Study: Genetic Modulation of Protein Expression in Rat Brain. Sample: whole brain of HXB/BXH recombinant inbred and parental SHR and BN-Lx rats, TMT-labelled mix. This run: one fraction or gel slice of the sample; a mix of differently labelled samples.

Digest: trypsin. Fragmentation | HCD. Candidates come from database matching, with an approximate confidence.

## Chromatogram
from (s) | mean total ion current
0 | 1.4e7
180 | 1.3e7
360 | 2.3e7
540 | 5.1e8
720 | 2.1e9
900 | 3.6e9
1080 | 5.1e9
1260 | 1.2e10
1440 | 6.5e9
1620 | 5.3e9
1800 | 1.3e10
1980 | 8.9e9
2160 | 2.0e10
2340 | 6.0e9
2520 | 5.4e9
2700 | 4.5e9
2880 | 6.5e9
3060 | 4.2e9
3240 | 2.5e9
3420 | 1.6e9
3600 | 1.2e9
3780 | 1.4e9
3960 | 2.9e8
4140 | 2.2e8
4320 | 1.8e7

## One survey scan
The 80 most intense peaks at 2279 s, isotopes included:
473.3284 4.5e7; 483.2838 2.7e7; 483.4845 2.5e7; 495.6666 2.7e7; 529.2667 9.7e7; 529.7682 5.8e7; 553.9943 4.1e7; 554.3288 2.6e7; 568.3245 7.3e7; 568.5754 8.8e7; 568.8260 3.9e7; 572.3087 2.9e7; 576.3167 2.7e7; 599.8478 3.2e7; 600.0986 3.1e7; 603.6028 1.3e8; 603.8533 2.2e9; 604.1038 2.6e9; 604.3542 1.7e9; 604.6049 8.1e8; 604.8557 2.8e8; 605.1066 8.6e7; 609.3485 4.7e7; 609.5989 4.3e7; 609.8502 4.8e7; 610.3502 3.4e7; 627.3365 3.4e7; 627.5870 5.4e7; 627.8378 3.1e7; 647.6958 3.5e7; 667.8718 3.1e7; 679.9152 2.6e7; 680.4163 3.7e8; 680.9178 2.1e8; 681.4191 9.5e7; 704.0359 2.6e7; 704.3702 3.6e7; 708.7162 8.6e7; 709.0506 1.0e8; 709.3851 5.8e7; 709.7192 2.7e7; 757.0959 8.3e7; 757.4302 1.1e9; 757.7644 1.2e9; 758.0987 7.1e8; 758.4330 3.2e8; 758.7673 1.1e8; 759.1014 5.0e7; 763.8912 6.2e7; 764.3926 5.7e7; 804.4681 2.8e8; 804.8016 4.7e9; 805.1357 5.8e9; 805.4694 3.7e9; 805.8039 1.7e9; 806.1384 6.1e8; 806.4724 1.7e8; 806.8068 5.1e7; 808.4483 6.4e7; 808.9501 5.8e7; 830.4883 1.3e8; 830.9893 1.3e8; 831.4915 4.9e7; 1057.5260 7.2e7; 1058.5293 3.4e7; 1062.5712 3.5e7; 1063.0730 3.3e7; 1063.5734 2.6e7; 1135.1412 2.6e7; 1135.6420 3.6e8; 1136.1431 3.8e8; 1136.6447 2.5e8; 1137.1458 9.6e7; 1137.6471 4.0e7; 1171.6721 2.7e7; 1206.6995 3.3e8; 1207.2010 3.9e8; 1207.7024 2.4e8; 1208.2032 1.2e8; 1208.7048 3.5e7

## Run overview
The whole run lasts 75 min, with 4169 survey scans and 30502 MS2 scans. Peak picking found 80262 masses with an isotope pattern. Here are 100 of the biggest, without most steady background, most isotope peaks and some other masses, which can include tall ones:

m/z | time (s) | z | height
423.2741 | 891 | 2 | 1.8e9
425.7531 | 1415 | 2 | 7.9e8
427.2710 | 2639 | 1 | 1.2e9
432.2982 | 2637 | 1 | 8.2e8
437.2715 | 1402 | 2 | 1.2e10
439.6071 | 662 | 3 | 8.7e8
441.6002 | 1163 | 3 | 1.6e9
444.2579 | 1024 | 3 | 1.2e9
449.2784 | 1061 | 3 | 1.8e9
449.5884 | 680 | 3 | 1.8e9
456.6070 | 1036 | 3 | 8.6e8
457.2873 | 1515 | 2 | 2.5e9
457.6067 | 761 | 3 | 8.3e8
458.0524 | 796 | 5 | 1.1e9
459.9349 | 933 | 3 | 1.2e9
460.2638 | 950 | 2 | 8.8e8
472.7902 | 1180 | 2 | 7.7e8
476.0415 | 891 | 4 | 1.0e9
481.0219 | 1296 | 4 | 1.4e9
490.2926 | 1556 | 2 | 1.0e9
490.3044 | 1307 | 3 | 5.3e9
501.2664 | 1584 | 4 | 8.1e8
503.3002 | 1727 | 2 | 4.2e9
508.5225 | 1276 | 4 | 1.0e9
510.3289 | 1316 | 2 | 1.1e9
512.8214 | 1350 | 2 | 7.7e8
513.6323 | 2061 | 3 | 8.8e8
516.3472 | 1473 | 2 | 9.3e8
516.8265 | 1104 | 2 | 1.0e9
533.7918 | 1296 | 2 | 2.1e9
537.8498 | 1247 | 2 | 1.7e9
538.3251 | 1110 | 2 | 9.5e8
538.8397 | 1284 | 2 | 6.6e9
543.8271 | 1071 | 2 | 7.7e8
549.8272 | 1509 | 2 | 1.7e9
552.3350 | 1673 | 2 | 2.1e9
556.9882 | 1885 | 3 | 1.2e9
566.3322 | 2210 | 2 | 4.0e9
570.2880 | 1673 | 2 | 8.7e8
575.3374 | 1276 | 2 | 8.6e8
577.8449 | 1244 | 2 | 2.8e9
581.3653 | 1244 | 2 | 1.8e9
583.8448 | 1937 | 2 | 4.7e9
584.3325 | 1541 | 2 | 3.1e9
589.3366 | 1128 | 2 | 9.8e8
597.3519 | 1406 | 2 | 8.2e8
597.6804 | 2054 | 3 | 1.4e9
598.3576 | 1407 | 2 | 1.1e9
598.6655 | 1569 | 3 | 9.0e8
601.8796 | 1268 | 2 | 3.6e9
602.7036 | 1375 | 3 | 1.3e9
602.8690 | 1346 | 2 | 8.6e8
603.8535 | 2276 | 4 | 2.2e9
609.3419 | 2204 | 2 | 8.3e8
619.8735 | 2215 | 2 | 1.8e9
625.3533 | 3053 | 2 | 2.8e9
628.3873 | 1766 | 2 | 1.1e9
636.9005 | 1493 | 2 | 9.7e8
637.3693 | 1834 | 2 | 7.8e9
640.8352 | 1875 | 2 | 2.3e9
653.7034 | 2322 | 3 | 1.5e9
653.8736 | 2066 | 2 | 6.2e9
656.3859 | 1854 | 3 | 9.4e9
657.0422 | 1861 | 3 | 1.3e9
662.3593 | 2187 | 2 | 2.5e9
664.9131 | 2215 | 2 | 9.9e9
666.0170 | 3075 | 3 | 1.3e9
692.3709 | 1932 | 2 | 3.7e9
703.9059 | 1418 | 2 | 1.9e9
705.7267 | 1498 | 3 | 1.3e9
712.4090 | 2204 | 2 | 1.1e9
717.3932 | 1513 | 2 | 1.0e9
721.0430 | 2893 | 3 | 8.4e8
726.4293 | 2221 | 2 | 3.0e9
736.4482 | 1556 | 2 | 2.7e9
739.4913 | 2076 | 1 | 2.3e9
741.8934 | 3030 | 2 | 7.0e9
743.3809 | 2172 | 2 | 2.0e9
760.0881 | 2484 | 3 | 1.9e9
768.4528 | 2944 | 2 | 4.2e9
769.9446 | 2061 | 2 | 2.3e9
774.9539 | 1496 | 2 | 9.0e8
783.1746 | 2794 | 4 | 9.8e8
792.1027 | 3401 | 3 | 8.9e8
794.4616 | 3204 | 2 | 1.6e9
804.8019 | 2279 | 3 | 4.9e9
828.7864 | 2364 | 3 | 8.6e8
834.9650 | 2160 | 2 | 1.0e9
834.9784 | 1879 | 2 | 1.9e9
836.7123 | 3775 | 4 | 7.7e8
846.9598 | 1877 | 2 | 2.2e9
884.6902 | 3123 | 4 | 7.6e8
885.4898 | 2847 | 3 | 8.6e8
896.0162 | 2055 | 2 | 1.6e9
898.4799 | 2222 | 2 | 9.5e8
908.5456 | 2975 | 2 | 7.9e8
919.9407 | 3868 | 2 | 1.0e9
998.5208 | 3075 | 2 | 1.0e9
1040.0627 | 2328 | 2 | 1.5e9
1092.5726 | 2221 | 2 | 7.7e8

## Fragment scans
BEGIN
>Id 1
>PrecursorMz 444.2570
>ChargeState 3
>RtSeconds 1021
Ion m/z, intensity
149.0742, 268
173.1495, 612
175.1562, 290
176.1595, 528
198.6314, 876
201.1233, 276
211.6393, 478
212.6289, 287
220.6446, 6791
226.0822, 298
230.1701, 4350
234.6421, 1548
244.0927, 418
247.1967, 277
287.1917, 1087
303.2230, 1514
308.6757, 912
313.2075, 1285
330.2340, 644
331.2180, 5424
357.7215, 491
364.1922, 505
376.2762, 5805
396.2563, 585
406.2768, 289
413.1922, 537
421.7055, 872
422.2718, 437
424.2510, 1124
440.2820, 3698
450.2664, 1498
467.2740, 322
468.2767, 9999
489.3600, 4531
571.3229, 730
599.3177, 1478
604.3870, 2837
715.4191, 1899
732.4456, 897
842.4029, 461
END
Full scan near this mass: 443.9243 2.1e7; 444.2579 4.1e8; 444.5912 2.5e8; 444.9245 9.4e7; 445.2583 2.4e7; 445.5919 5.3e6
Proposed sequence: [TMT6plex]-THMQDLK[TMT6plex]
Posterior probability: 99%
Runners-up: none close
From: Septin-4 (Septin4, A0A096MJN4) (or a close relative)
Matched peaks: 230.1701 -> whole tag | 234.6421 -> b2²⁺ | 244.0927 -> internal QD | 303.2230 -> a1 | 331.2180 -> b1 | 357.7215 -> y4-H2O²⁺ | 364.1922 -> b4²⁺ | 376.2762 -> y1 | 413.1922 -> b5-NH3²⁺ | 421.7055 -> b5²⁺ | 440.2820 -> a2 | 450.2664 -> b2-H2O | 468.2767 -> b2 | 489.3600 -> y2 | 571.3229 -> a3 | 599.3177 -> b3 | 604.3870 -> y3 | 715.4191 -> y4-NH3 | 732.4456 -> y4 | 842.4029 -> b5

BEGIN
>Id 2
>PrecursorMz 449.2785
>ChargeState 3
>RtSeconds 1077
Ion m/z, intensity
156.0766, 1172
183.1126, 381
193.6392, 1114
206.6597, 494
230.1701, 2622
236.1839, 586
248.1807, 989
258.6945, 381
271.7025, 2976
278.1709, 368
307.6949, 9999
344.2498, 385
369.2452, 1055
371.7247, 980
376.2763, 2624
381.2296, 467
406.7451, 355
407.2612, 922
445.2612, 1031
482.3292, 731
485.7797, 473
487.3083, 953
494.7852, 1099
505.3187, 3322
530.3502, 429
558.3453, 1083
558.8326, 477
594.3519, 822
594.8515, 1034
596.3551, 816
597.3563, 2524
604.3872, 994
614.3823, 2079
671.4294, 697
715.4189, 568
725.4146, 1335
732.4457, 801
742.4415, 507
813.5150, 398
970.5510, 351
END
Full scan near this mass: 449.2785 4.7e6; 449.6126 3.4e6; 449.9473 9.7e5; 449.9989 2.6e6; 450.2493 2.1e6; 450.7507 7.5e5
Proposed sequence: [TMT6plex]-RLDQVEK[TMT6plex]
Posterior probability: 99%
Runners-up: none close
From: ATP synthase peripheral stalk subunit OSCP, mitochondrial (Atp5po, Q06647)
Matched peaks: 193.6392 -> b1²⁺ | 230.1701 -> whole tag | 307.6949 -> b3²⁺ | 371.7247 -> b4²⁺ | 376.2763 -> y1 | 482.3292 -> b2-NH3 | 485.7797 -> b6²⁺ | 487.3083 -> y2-H2O | 505.3187 -> y2 | 597.3563 -> b3-NH3 | 604.3872 -> y3 | 614.3823 -> b3 | 715.4189 -> y4-NH3 | 725.4146 -> b4-NH3 | 732.4457 -> y4 | 742.4415 -> b4 | 970.5510 -> b6

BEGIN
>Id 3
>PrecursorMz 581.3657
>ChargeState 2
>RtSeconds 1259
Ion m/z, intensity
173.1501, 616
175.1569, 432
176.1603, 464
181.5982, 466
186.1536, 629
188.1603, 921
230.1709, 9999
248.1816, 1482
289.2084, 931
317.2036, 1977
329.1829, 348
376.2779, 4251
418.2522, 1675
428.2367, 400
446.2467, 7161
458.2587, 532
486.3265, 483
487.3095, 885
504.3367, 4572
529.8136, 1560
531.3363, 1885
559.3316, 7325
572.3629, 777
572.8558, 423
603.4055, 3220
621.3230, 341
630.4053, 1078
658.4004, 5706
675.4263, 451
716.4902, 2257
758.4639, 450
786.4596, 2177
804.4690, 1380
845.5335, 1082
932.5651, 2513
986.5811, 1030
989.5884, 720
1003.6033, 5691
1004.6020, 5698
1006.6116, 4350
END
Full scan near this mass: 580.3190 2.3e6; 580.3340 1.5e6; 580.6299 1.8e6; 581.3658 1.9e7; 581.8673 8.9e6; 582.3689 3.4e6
Proposed sequence: [TMT6plex]-SELVAGK[TMT6plex]
Posterior probability: 95%
Runners-up: none close
From: REST corepressor 2 (Rcor2, A0A8L2UQT1)
Matched peaks: 230.1709 -> whole tag | 289.2084 -> a1 | 317.2036 -> b1 | 376.2779 -> y1 | 418.2522 -> a2 | 428.2367 -> b2-H2O | 446.2467 -> b2 | 486.3265 -> y3-H2O | 487.3095 -> y3-NH3 | 504.3367 -> y3 | 531.3363 -> a3 | 559.3316 -> b3 | 572.3629 -> prec-H2O²⁺ | 572.8558 -> prec-NH3²⁺ | 603.4055 -> y4 | 630.4053 -> a4 | 658.4004 -> b4 | 716.4902 -> y5 | 758.4639 -> a6 | 786.4596 -> b6 | 845.5335 -> y6

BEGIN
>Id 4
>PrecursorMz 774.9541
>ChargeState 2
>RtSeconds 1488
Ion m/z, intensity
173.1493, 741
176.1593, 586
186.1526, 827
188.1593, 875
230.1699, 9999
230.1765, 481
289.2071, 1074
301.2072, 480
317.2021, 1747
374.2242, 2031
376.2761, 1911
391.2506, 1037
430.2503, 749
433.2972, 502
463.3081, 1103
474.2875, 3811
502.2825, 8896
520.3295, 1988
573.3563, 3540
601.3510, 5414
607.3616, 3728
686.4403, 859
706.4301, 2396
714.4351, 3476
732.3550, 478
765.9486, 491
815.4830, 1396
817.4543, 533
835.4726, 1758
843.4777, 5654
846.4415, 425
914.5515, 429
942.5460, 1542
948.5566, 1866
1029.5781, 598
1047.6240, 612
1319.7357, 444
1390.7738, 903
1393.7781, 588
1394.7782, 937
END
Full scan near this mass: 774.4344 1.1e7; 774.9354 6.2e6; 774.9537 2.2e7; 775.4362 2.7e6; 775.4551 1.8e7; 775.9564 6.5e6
Proposed sequence: [TMT6plex]-SGQVLEVSGSK[TMT6plex]
Posterior probability: 99%
Runners-up: none close
From: V-type proton ATPase subunit B, brain isoform (Atp6v1b2, P62815)
Matched peaks: 230.1699 -> whole tag | 289.2071 -> a1 | 317.2021 -> b1 | 374.2242 -> b2 | 376.2761 -> y1 | 463.3081 -> y2 | 474.2875 -> a3 | 502.2825 -> b3 | 520.3295 -> y3 | 573.3563 -> a4 | 601.3510 -> b4 | 607.3616 -> y4 | 686.4403 -> a5 | 706.4301 -> y5 | 714.4351 -> b5 | 765.9486 -> prec-H2O²⁺ | 815.4830 -> a6 | 817.4543 -> y6-H2O | 835.4726 -> y6 | 843.4777 -> b6 | 914.5515 -> a7 | 942.5460 -> b7 | 948.5566 -> y7 | 1029.5781 -> b8 | 1047.6240 -> y8

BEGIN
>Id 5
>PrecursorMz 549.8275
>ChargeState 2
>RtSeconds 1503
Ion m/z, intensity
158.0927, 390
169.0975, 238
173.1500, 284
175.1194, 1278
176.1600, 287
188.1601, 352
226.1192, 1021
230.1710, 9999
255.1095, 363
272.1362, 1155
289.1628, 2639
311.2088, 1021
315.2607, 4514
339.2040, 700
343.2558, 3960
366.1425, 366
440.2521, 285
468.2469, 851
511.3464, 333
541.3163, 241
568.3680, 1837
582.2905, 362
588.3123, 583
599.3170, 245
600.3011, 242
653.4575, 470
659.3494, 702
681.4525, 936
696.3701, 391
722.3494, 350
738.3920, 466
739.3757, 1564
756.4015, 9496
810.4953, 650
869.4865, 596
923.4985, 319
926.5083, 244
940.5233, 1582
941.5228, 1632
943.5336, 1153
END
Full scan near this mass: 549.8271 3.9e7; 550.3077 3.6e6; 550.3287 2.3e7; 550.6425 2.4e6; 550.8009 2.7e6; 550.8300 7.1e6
Proposed sequence: [TMT6plex]-IPAGLENR
Posterior probability: 99%
Runners-up: none close
From: D-dopachrome decarboxylase (Ddt, P80254)
Matched peaks: 158.0927 -> y1-NH3 | 169.0975 -> internal PA | 175.1194 -> y1 | 226.1192 -> internal PAG | 230.1710 -> whole tag | 272.1362 -> y2-NH3 | 289.1628 -> y2 | 315.2607 -> a1 | 339.2040 -> internal PAGL | 343.2558 -> b1 | 468.2469 -> internal PAGLE | 511.3464 -> b3 | 541.3163 -> prec-NH3²⁺ | 568.3680 -> b4 | 582.2905 -> internal PAGLEN | 588.3123 -> y5 | 653.4575 -> a5 | 659.3494 -> y6 | 681.4525 -> b5 | 738.3920 -> y7-H2O | 739.3757 -> y7-NH3 | 756.4015 -> y7 | 810.4953 -> b6

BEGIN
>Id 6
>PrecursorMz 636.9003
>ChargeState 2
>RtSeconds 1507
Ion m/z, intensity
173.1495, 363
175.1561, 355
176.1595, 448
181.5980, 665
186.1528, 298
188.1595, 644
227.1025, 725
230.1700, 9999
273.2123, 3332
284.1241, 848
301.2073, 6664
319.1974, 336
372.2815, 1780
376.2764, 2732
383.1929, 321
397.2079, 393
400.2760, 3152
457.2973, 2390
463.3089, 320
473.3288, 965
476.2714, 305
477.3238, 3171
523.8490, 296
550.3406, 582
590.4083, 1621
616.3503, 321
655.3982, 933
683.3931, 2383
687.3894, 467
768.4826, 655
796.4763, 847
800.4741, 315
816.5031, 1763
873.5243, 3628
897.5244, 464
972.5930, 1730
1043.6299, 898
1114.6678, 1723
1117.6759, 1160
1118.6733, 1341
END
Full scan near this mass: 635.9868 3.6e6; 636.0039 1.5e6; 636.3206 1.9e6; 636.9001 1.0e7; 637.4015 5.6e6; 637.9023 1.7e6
Proposed sequence: [TMT6plex]-AVGPEITK[TMT6plex]
Posterior probability: 99%
Runners-up: none close
From: Protein phosphatase 2 scaffold subunit A alpha (Ppp2r1a, A0ABK0M661)
Matched peaks: 227.1025 -> internal PE | 230.1700 -> whole tag | 273.2123 -> a1 | 284.1241 -> internal GPE | 301.2073 -> b1 | 372.2815 -> a2 | 376.2764 -> y1 | 383.1929 -> internal VGPE | 397.2079 -> internal GPEI | 400.2760 -> b2 | 457.2973 -> b3 | 477.3238 -> y2 | 590.4083 -> y3 | 655.3982 -> a5 | 683.3931 -> b5 | 768.4826 -> a6 | 796.4763 -> b6 | 816.5031 -> y5 | 873.5243 -> y6 | 897.5244 -> b7 | 972.5930 -> y7

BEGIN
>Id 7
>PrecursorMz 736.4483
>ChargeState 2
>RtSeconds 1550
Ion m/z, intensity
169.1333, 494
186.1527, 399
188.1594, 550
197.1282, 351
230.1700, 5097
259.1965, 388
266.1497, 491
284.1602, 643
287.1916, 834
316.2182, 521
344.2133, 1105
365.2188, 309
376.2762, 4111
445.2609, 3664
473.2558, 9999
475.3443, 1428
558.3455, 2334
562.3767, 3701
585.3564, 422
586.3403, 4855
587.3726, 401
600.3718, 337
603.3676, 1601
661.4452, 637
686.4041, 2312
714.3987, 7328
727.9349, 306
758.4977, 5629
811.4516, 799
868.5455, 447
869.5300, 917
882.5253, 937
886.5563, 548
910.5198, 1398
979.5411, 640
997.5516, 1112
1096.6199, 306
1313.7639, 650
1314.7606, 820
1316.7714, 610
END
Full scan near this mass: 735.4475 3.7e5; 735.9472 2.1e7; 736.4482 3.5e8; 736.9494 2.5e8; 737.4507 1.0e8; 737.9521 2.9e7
Proposed sequence: [TMT6plex]-GGEIQPVSVK[TMT6plex]
Posterior probability: 99%
Runners-up: none close
From: 10 kDa heat shock protein, mitochondrial (Hspe1, P26772)
Matched peaks: 169.1333 -> internal PV-CO | 197.1282 -> internal PV | 230.1700 -> whole tag | 259.1965 -> a1 | 266.1497 -> internal PVS-H2O | 284.1602 -> internal PVS | 287.1916 -> b1 | 316.2182 -> a2 | 344.2133 -> b2 | 376.2762 -> y1 | 445.2609 -> a3 | 473.2558 -> b3 | 475.3443 -> y2 | 558.3455 -> a4 | 562.3767 -> y3 | 586.3403 -> b4 | 661.4452 -> y4 | 686.4041 -> a5 | 714.3987 -> b5 | 727.9349 -> prec-NH3²⁺ | 758.4977 -> y5 | 811.4516 -> b6 | 868.5455 -> y6-H2O | 869.5300 -> y6-NH3 | 882.5253 -> a7 | 886.5563 -> y6 | 910.5198 -> b7 | 979.5411 -> b8-H2O | 997.5516 -> b8 | 1096.6199 -> b9

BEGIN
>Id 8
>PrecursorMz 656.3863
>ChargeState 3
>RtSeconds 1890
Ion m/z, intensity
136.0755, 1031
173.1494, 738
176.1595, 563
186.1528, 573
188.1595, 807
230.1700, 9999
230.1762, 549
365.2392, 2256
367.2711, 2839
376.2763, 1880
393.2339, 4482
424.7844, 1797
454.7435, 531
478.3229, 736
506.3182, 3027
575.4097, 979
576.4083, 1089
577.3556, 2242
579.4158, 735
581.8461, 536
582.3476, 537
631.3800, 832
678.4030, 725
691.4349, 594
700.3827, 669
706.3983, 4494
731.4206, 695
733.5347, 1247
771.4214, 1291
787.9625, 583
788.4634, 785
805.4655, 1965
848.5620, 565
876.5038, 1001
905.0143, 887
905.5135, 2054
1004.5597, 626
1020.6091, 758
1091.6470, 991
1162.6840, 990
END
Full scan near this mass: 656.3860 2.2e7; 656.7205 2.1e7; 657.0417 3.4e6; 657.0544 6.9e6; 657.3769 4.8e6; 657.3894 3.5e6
Proposed sequence: [TMT6plex]-YLAEVAAGDDK[TMT6plex]K[TMT6plex]
Posterior probability: 99%
Runners-up: none close
From: 14-3-3 protein zeta/delta (Ywhaz, P63102)
Matched peaks: 136.0755 -> imm. Y | 230.1700 -> whole tag | 365.2392 -> a1 | 367.2711 -> y2²⁺ | 376.2763 -> y1 | 393.2339 -> b1 | 424.7844 -> y3²⁺ | 478.3229 -> a2 | 506.3182 -> b2 | 577.3556 -> b3 | 581.8461 -> y7²⁺ | 582.3476 -> y7²⁺ M+1 | 631.3800 -> y8²⁺ | 678.4030 -> a4 | 706.3983 -> b4 | 731.4206 -> y10²⁺ | 733.5347 -> y2 | 787.9625 -> y11²⁺ | 788.4634 -> y11²⁺ M+1 | 805.4655 -> b5 | 848.5620 -> y3 | 876.5038 -> b6 | 1004.5597 -> b8 | 1020.6091 -> y5 | 1091.6470 -> y6 | 1162.6840 -> y7

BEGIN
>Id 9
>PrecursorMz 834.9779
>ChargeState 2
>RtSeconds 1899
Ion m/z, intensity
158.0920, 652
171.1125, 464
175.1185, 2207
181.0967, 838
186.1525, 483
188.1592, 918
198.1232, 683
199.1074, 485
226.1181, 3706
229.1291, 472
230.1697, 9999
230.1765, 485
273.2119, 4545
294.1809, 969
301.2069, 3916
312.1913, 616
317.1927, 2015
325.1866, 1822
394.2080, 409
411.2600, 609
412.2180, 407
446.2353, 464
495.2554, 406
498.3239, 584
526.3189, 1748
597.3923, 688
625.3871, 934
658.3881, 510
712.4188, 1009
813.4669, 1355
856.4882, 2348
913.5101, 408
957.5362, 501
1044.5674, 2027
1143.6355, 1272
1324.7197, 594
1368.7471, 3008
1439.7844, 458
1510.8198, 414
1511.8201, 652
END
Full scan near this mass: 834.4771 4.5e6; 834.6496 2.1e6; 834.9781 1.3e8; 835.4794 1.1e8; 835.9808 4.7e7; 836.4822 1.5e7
Proposed sequence: [TMT6plex]-APQVSTPTLVEAAR
Posterior probability: 99%
Runners-up: none close
From: Albumin (Alb, P02770)
Matched peaks: 158.0920 -> y1-NH3 | 171.1125 -> internal TP-CO | 175.1185 -> y1 | 181.0967 -> internal TP-H2O | 198.1232 -> internal PQ-CO | 199.1074 -> internal TP | 226.1181 -> internal PQ | 229.1291 -> y2-NH3 | 230.1697 -> whole tag | 273.2119 -> a1 | 294.1809 -> internal PTL-H2O | 301.2069 -> b1 | 312.1913 -> internal PTL | 317.1927 -> y3 | 325.1866 -> internal PQV | 411.2600 -> internal PTLV | 412.2180 -> internal PQVS | 446.2353 -> y4 | 498.3239 -> a3 | 526.3189 -> b3 | 597.3923 -> a4 | 625.3871 -> b4 | 658.3881 -> y6 | 712.4188 -> b5 | 813.4669 -> b6 | 856.4882 -> y8 | 957.5362 -> y9 | 1044.5674 -> y10 | 1143.6355 -> y11 | 1368.7471 -> y13

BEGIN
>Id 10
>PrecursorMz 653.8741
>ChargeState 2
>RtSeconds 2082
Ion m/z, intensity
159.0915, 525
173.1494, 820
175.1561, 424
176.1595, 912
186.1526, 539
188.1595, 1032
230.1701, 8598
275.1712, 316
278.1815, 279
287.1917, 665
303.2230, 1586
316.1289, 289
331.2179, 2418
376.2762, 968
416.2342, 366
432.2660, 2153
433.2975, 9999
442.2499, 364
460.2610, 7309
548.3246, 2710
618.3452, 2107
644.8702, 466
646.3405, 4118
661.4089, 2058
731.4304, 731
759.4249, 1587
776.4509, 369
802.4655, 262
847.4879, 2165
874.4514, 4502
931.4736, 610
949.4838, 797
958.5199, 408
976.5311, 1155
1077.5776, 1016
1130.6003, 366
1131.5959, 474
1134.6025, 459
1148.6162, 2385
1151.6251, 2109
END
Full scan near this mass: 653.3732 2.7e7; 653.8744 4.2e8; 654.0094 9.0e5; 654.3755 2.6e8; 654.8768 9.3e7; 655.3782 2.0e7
Proposed sequence: [TMT6plex]-TEWLDGK[TMT6plex]
Posterior probability: 99%
Runners-up: none close
From: Peptidyl-prolyl cis-trans isomerase A (Ppia, P10111)
Matched peaks: 159.0915 -> imm. W | 230.1701 -> whole tag | 303.2230 -> a1 | 316.1289 -> internal EW | 331.2179 -> b1 | 376.2762 -> y1 | 432.2660 -> a2 | 433.2975 -> y2 | 442.2499 -> b2-H2O | 460.2610 -> b2 | 548.3246 -> y3 | 618.3452 -> a3 | 644.8702 -> prec-H2O²⁺ | 646.3405 -> b3 | 661.4089 -> y4 | 731.4304 -> a4 | 759.4249 -> b4 | 847.4879 -> y5 | 874.4514 -> b5 | 931.4736 -> b6 | 958.5199 -> y6-H2O | 976.5311 -> y6

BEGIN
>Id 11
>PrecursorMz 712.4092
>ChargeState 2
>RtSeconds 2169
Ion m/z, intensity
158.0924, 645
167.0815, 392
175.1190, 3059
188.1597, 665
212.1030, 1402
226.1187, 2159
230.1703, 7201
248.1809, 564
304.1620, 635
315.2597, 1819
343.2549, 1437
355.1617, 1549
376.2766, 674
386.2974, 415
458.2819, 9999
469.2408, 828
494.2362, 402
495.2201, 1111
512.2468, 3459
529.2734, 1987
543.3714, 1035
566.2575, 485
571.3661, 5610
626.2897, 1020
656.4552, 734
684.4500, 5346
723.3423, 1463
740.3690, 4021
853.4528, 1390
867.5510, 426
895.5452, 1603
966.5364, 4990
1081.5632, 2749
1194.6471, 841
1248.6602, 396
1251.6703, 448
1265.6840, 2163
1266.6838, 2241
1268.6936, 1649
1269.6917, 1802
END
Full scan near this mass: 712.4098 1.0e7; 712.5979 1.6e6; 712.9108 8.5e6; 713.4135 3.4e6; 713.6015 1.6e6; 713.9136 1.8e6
Proposed sequence: [TMT6plex]-IDIIPNPQER
Posterior probability: 99%
Runners-up: none close
From: Heat shock protein HSP 90-beta (Hsp90ab1, P34058)
Matched peaks: 158.0924 -> y1-NH3 | 175.1190 -> y1 | 212.1030 -> internal PN | 226.1187 -> internal PQ | 230.1703 -> whole tag | 304.1620 -> y2 | 315.2597 -> a1 | 343.2549 -> b1 | 355.1617 -> internal PQE | 458.2819 -> b2 | 512.2468 -> y4-NH3 | 529.2734 -> y4 | 543.3714 -> a3 | 566.2575 -> internal PNPQE | 571.3661 -> b3 | 626.2897 -> y5-NH3 | 656.4552 -> a4 | 684.4500 -> b4 | 723.3423 -> y6-NH3 | 740.3690 -> y6 | 853.4528 -> y7 | 867.5510 -> a6 | 895.5452 -> b6 | 966.5364 -> y8 | 1081.5632 -> y9

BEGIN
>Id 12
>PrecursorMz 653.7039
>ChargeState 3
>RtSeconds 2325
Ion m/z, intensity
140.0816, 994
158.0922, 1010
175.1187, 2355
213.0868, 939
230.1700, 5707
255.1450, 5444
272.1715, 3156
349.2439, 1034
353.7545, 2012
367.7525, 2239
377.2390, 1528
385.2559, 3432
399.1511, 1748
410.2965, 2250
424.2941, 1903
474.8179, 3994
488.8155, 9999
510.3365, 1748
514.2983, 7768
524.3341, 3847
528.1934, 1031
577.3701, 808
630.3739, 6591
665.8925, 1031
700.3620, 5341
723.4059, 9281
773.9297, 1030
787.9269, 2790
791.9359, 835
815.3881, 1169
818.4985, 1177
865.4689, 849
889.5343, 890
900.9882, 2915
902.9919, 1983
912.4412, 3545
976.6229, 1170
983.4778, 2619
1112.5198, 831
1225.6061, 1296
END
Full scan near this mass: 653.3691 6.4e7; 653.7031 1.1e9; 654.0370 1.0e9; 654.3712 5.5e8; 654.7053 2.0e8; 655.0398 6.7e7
Proposed sequence: [TMT6plex]-FK[TMT6plex]LEAPDADELPR
Posterior probability: 99%
Runners-up: none close
From: Aconitate hydratase, mitochondrial (Aco2, Q9ER34)
Matched peaks: 158.0922 -> y1-NH3 | 175.1187 -> y1 | 213.0868 -> internal PD | 230.1700 -> whole tag | 255.1450 -> y2-NH3 | 272.1715 -> y2 | 349.2439 -> a1 | 367.7525 -> b2²⁺ | 377.2390 -> b1 | 385.2559 -> y3 | 399.1511 -> internal PDAD | 424.2941 -> b3²⁺ | 488.8155 -> b4²⁺ | 514.2983 -> y4 | 524.3341 -> b5²⁺ | 528.1934 -> internal PDADE | 630.3739 -> b7²⁺ | 665.8925 -> b8²⁺ | 700.3620 -> y6 | 723.4059 -> b9²⁺ | 787.9269 -> b10²⁺ | 791.9359 -> y12²⁺ | 815.3881 -> y7 | 912.4412 -> y8 | 976.6229 -> b4 | 983.4778 -> y9 | 1112.5198 -> y10 | 1225.6061 -> y11

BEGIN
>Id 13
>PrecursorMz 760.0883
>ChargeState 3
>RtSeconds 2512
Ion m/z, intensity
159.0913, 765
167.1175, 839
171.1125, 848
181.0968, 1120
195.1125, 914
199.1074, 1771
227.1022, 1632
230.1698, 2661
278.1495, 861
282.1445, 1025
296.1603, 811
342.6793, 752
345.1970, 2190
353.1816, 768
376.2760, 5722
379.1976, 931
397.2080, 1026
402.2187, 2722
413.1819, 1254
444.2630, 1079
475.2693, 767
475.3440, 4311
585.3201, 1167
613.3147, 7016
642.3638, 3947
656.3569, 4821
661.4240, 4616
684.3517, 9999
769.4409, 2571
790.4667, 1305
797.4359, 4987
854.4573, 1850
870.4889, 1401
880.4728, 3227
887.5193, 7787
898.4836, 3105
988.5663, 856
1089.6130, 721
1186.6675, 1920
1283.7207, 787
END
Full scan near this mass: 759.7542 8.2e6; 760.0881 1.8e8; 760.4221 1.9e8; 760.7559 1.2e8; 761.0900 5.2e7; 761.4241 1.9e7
Proposed sequence: [TMT6plex]-DGPNALTPPPTTPEWVK[TMT6plex]
Posterior probability: 99%
Runners-up: none close
From: Sodium/potassium-transporting ATPase subunit alpha-3 (Atp1a3, P06687) (or a close relative)
Matched peaks: 159.0913 -> imm. W | 167.1175 -> internal PP-CO | 171.1125 -> internal TP-CO | 181.0968 -> internal TP-H2O | 195.1125 -> internal PP | 199.1074 -> internal TP | 227.1022 -> internal PE | 230.1698 -> whole tag | 278.1495 -> internal TPP-H2O | 296.1603 -> internal TPP | 345.1970 -> b1 | 376.2760 -> y1 | 397.2080 -> internal PPTT | 402.2187 -> b2 | 413.1819 -> internal PEW | 444.2630 -> y5²⁺ | 475.3440 -> y2 | 585.3201 -> y8-NH3²⁺ | 613.3147 -> b4 | 642.3638 -> y9²⁺ | 656.3569 -> a5 | 661.4240 -> y3 | 684.3517 -> b5 | 769.4409 -> a6 | 790.4667 -> y4 | 797.4359 -> b6 | 870.4889 -> y5-NH3 | 880.4728 -> b7-H2O | 887.5193 -> y5 | 898.4836 -> b7 | 988.5663 -> y6 | 1089.6130 -> y7 | 1186.6675 -> y8 | 1283.7207 -> y9

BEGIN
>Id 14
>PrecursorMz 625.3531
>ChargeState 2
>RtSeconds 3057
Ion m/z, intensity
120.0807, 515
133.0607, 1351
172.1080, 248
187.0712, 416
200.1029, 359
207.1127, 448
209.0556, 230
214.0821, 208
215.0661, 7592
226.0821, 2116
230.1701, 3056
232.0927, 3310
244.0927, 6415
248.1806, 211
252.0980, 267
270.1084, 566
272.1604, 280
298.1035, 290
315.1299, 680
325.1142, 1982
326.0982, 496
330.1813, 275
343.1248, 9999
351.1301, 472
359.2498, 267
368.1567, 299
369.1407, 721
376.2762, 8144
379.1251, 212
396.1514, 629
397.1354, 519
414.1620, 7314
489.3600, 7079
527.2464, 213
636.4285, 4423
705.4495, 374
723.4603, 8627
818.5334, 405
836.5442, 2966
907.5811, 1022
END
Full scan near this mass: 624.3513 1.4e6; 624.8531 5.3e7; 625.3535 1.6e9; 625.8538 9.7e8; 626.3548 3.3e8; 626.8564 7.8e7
Proposed sequence: [Acetyl]-GDQALSFLK[TMT6plex]
Posterior probability: 99%
Runners-up: none close
From: ADP/ATP translocase 1 (Slc25a4, Q05962)
Matched peaks: 120.0807 -> imm. F | 172.1080 -> internal QA-CO | 187.0712 -> a2 | 200.1029 -> internal QA | 215.0661 -> b2 | 230.1701 -> whole tag | 244.0927 -> internal DQ | 272.1604 -> internal ALS | 315.1299 -> a3 | 325.1142 -> b3-H2O | 326.0982 -> b3-NH3 | 343.1248 -> b3 | 359.2498 -> y1-NH3 | 376.2762 -> y1 | 396.1514 -> b4-H2O | 397.1354 -> b4-NH3 | 414.1620 -> b4 | 489.3600 -> y2 | 527.2464 -> b5 | 636.4285 -> y3 | 705.4495 -> y4-H2O | 723.4603 -> y4 | 818.5334 -> y5-H2O | 836.5442 -> y5 | 907.5811 -> y6

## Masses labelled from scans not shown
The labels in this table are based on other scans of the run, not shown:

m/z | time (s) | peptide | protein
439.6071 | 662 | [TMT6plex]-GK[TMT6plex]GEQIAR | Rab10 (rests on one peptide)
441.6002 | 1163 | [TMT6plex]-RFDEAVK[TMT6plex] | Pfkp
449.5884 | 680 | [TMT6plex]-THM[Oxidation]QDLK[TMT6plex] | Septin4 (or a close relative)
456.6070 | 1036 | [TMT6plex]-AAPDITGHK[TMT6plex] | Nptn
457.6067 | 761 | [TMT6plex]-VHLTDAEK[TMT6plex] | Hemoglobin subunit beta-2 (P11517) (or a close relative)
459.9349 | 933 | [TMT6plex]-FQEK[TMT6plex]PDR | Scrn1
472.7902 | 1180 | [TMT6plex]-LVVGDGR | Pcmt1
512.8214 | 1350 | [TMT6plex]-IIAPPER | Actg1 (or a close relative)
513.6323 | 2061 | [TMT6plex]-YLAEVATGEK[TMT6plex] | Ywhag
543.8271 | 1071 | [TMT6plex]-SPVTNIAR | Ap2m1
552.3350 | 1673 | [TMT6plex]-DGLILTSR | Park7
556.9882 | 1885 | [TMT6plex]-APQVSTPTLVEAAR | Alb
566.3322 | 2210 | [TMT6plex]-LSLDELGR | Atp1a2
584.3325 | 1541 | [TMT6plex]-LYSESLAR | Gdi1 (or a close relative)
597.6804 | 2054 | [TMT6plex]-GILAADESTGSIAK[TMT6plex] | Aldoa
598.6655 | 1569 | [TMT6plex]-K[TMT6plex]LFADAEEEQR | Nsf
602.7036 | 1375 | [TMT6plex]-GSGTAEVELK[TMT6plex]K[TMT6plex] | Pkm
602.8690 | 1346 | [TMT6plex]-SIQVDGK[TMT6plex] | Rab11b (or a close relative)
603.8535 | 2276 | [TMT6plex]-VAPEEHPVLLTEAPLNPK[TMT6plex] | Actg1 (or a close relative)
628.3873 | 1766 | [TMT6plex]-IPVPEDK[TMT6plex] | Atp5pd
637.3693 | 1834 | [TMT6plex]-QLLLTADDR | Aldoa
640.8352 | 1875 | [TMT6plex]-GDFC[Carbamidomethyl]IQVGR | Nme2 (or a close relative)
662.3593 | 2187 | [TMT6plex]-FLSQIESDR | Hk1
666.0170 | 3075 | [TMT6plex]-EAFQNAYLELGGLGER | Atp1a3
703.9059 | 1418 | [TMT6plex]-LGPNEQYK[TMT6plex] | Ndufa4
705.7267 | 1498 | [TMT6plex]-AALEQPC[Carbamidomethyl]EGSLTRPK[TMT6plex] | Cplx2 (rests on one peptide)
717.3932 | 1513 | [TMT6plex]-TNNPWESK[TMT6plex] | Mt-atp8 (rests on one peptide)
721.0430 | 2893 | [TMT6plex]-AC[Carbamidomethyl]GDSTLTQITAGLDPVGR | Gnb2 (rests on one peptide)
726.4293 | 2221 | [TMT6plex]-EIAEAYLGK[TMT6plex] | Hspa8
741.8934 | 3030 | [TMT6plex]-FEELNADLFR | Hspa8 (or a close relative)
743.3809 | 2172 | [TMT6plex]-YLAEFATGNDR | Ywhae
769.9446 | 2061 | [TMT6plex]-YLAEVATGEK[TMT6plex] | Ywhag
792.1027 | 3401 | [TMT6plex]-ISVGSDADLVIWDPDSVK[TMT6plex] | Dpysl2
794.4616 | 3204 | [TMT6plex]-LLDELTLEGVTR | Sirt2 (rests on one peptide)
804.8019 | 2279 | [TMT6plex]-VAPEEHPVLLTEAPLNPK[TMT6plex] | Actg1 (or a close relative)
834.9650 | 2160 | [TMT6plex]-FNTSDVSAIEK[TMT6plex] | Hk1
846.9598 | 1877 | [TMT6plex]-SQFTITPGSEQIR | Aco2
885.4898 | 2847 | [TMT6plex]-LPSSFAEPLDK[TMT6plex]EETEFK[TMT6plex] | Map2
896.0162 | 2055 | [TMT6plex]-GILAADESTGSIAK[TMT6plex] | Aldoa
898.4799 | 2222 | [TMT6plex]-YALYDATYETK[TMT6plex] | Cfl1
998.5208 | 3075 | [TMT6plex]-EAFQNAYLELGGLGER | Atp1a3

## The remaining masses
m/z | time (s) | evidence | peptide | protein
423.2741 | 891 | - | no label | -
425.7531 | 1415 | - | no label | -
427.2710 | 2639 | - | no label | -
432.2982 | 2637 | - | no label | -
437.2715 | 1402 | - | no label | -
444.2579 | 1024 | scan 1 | [TMT6plex]-THMQDLK[TMT6plex] | Septin4 (or a close relative)
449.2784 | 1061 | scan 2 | [TMT6plex]-RLDQVEK[TMT6plex] | Atp5po
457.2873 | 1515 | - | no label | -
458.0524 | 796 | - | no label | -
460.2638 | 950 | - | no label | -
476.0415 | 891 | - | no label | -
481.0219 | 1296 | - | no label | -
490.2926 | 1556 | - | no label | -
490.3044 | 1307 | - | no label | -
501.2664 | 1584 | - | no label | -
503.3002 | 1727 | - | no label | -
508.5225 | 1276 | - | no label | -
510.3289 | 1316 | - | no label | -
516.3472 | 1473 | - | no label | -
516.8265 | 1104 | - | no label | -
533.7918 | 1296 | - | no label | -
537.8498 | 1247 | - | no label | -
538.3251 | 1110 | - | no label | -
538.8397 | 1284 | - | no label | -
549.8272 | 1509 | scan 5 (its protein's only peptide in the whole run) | [TMT6plex]-IPAGLENR | Ddt (rests on one peptide)
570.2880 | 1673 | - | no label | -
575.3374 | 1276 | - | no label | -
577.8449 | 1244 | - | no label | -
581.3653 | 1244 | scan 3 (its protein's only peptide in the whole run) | [TMT6plex]-SELVAGK[TMT6plex] | Rcor2 (rests on one peptide)
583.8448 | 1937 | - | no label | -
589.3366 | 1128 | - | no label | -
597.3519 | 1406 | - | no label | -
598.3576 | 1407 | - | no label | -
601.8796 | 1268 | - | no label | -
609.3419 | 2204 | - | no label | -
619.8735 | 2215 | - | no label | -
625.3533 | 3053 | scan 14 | [Acetyl]-GDQALSFLK[TMT6plex] | Slc25a4
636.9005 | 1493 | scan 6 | [TMT6plex]-AVGPEITK[TMT6plex] | Ppp2r1a
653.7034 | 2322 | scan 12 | [TMT6plex]-FK[TMT6plex]LEAPDADELPR | Aco2
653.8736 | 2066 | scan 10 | [TMT6plex]-TEWLDGK[TMT6plex] | Ppia
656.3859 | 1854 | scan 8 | [TMT6plex]-YLAEVAAGDDK[TMT6plex]K[TMT6plex] | Ywhaz
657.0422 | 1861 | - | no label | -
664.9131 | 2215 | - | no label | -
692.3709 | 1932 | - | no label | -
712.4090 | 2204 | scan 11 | [TMT6plex]-IDIIPNPQER | Hsp90ab1
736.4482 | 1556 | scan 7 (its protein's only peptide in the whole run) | [TMT6plex]-GGEIQPVSVK[TMT6plex] | Hspe1 (rests on one peptide)
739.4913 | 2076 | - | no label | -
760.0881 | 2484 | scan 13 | [TMT6plex]-DGPNALTPPPTTPEWVK[TMT6plex] | Atp1a3 (or a close relative)
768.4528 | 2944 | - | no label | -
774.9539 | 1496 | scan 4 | [TMT6plex]-SGQVLEVSGSK[TMT6plex] | Atp6v1b2
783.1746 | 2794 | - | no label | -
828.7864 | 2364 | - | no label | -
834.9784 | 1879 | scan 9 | [TMT6plex]-APQVSTPTLVEAAR | Alb
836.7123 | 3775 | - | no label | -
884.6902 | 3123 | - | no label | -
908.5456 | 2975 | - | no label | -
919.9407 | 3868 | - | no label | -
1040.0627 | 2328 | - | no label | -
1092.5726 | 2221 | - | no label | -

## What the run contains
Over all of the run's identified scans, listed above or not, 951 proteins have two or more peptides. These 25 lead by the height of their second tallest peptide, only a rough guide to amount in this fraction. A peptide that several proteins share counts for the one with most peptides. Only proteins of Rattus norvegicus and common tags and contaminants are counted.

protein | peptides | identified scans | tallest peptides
Heat shock cognate 71 kDa protein (Hspa8, P63018) | 7 | 22 | 7.0e9 3.0e9 1.3e8
Fructose-bisphosphate aldolase A (Aldoa, P05065) | 7 | 24 | 7.8e9 1.6e9 2.4e7
Sodium/potassium-transporting ATPase subunit alpha-3 (Atp1a3, P06687) | 16 | 65 | 1.9e9 1.5e9 1.3e9
Aconitate hydratase, mitochondrial (Aco2, Q9ER34) | 9 | 16 | 2.2e9 1.5e9 3.2e7
Hexokinase-1 (Hk1, P05708) | 8 | 12 | 2.5e9 1.0e9 3.8e7
Dihydropyrimidinase-related protein 2 (Dpysl2, P47942) | 7 | 42 | 2.6e9 8.9e8 1.2e8
Ras-related protein Rab-11B (Rab11b, O35509) | 3 | 3 | 8.8e8 8.6e8 2.5e6
Actin, cytoplasmic 2 (Actg1, P63259) (or a close relative) | 7 | 20 | 4.9e9 7.7e8 1.8e8
Microtubule-associated protein 2 (Map2, P15146) | 14 | 32 | 8.6e8 7.4e8 4.8e8
ADP/ATP translocase 1 (Slc25a4, Q05962) | 5 | 23 | 2.8e9 7.1e8 9.0e7
Heat shock protein HSP 90-beta (Hsp90ab1, P34058) | 6 | 37 | 1.1e9 6.5e8 2.1e8
Albumin (Alb, P02770) | 5 | 26 | 1.9e9 6.5e8 9.2e6
Spectrin alpha chain, non-erythrocytic 1 (Sptan1, P16086) | 16 | 21 | 6.6e8 4.6e8 2.0e8
Spectrin beta chain (Sptbn1, A6JQC5) | 13 | 18 | 5.0e8 4.0e8 3.5e8
ATP synthase peripheral stalk subunit d, mitochondrial (Atp5pd, P31399) | 4 | 7 | 1.1e9 3.6e8 2.3e7
Dihydropyrimidinase-related protein 1 (Crmp1, Q62950) | 5 | 28 | 1.7e9 3.5e8 1.2e7
Syntaxin-binding protein 1 (Stxbp1, P61765) | 5 | 29 | 4.6e8 3.4e8 7.4e7
Neuroplastin (Nptn, P97546) | 3 | 3 | 8.6e8 3.3e8 3.1e6
Glycerol-3-phosphate dehydrogenase [NAD(+)], cytoplasmic (Gpd1, O35077) | 5 | 15 | 6.3e8 3.1e8 2.5e7
Cytochrome c oxidase subunit 4 isoform 1, mitochondrial (Cox4i1, P10888) | 3 | 6 | 5.2e8 3.1e8 1.2e7
Hemoglobin subunit beta-2 (P11517) | 3 | 7 | 8.3e8 3.0e8 2.7e6
Branched-chain-amino-acid aminotransferase, cytosolic (Bcat1, P54690) | 3 | 5 | 3.6e8 2.9e8 1.9e8
F-actin-capping protein subunit beta (Capzb, Q5XI32) | 3 | 3 | 4.5e8 2.8e8 2.1e7
Sodium/potassium-transporting ATPase subunit alpha-1 (Atp1a1, P06685) | 7 | 16 | 3.9e8 2.5e8 3.4e7
Alpha-actinin-4 (Actn4, Q9QXQ0) | 8 | 15 | 5.2e8 2.5e8 1.1e8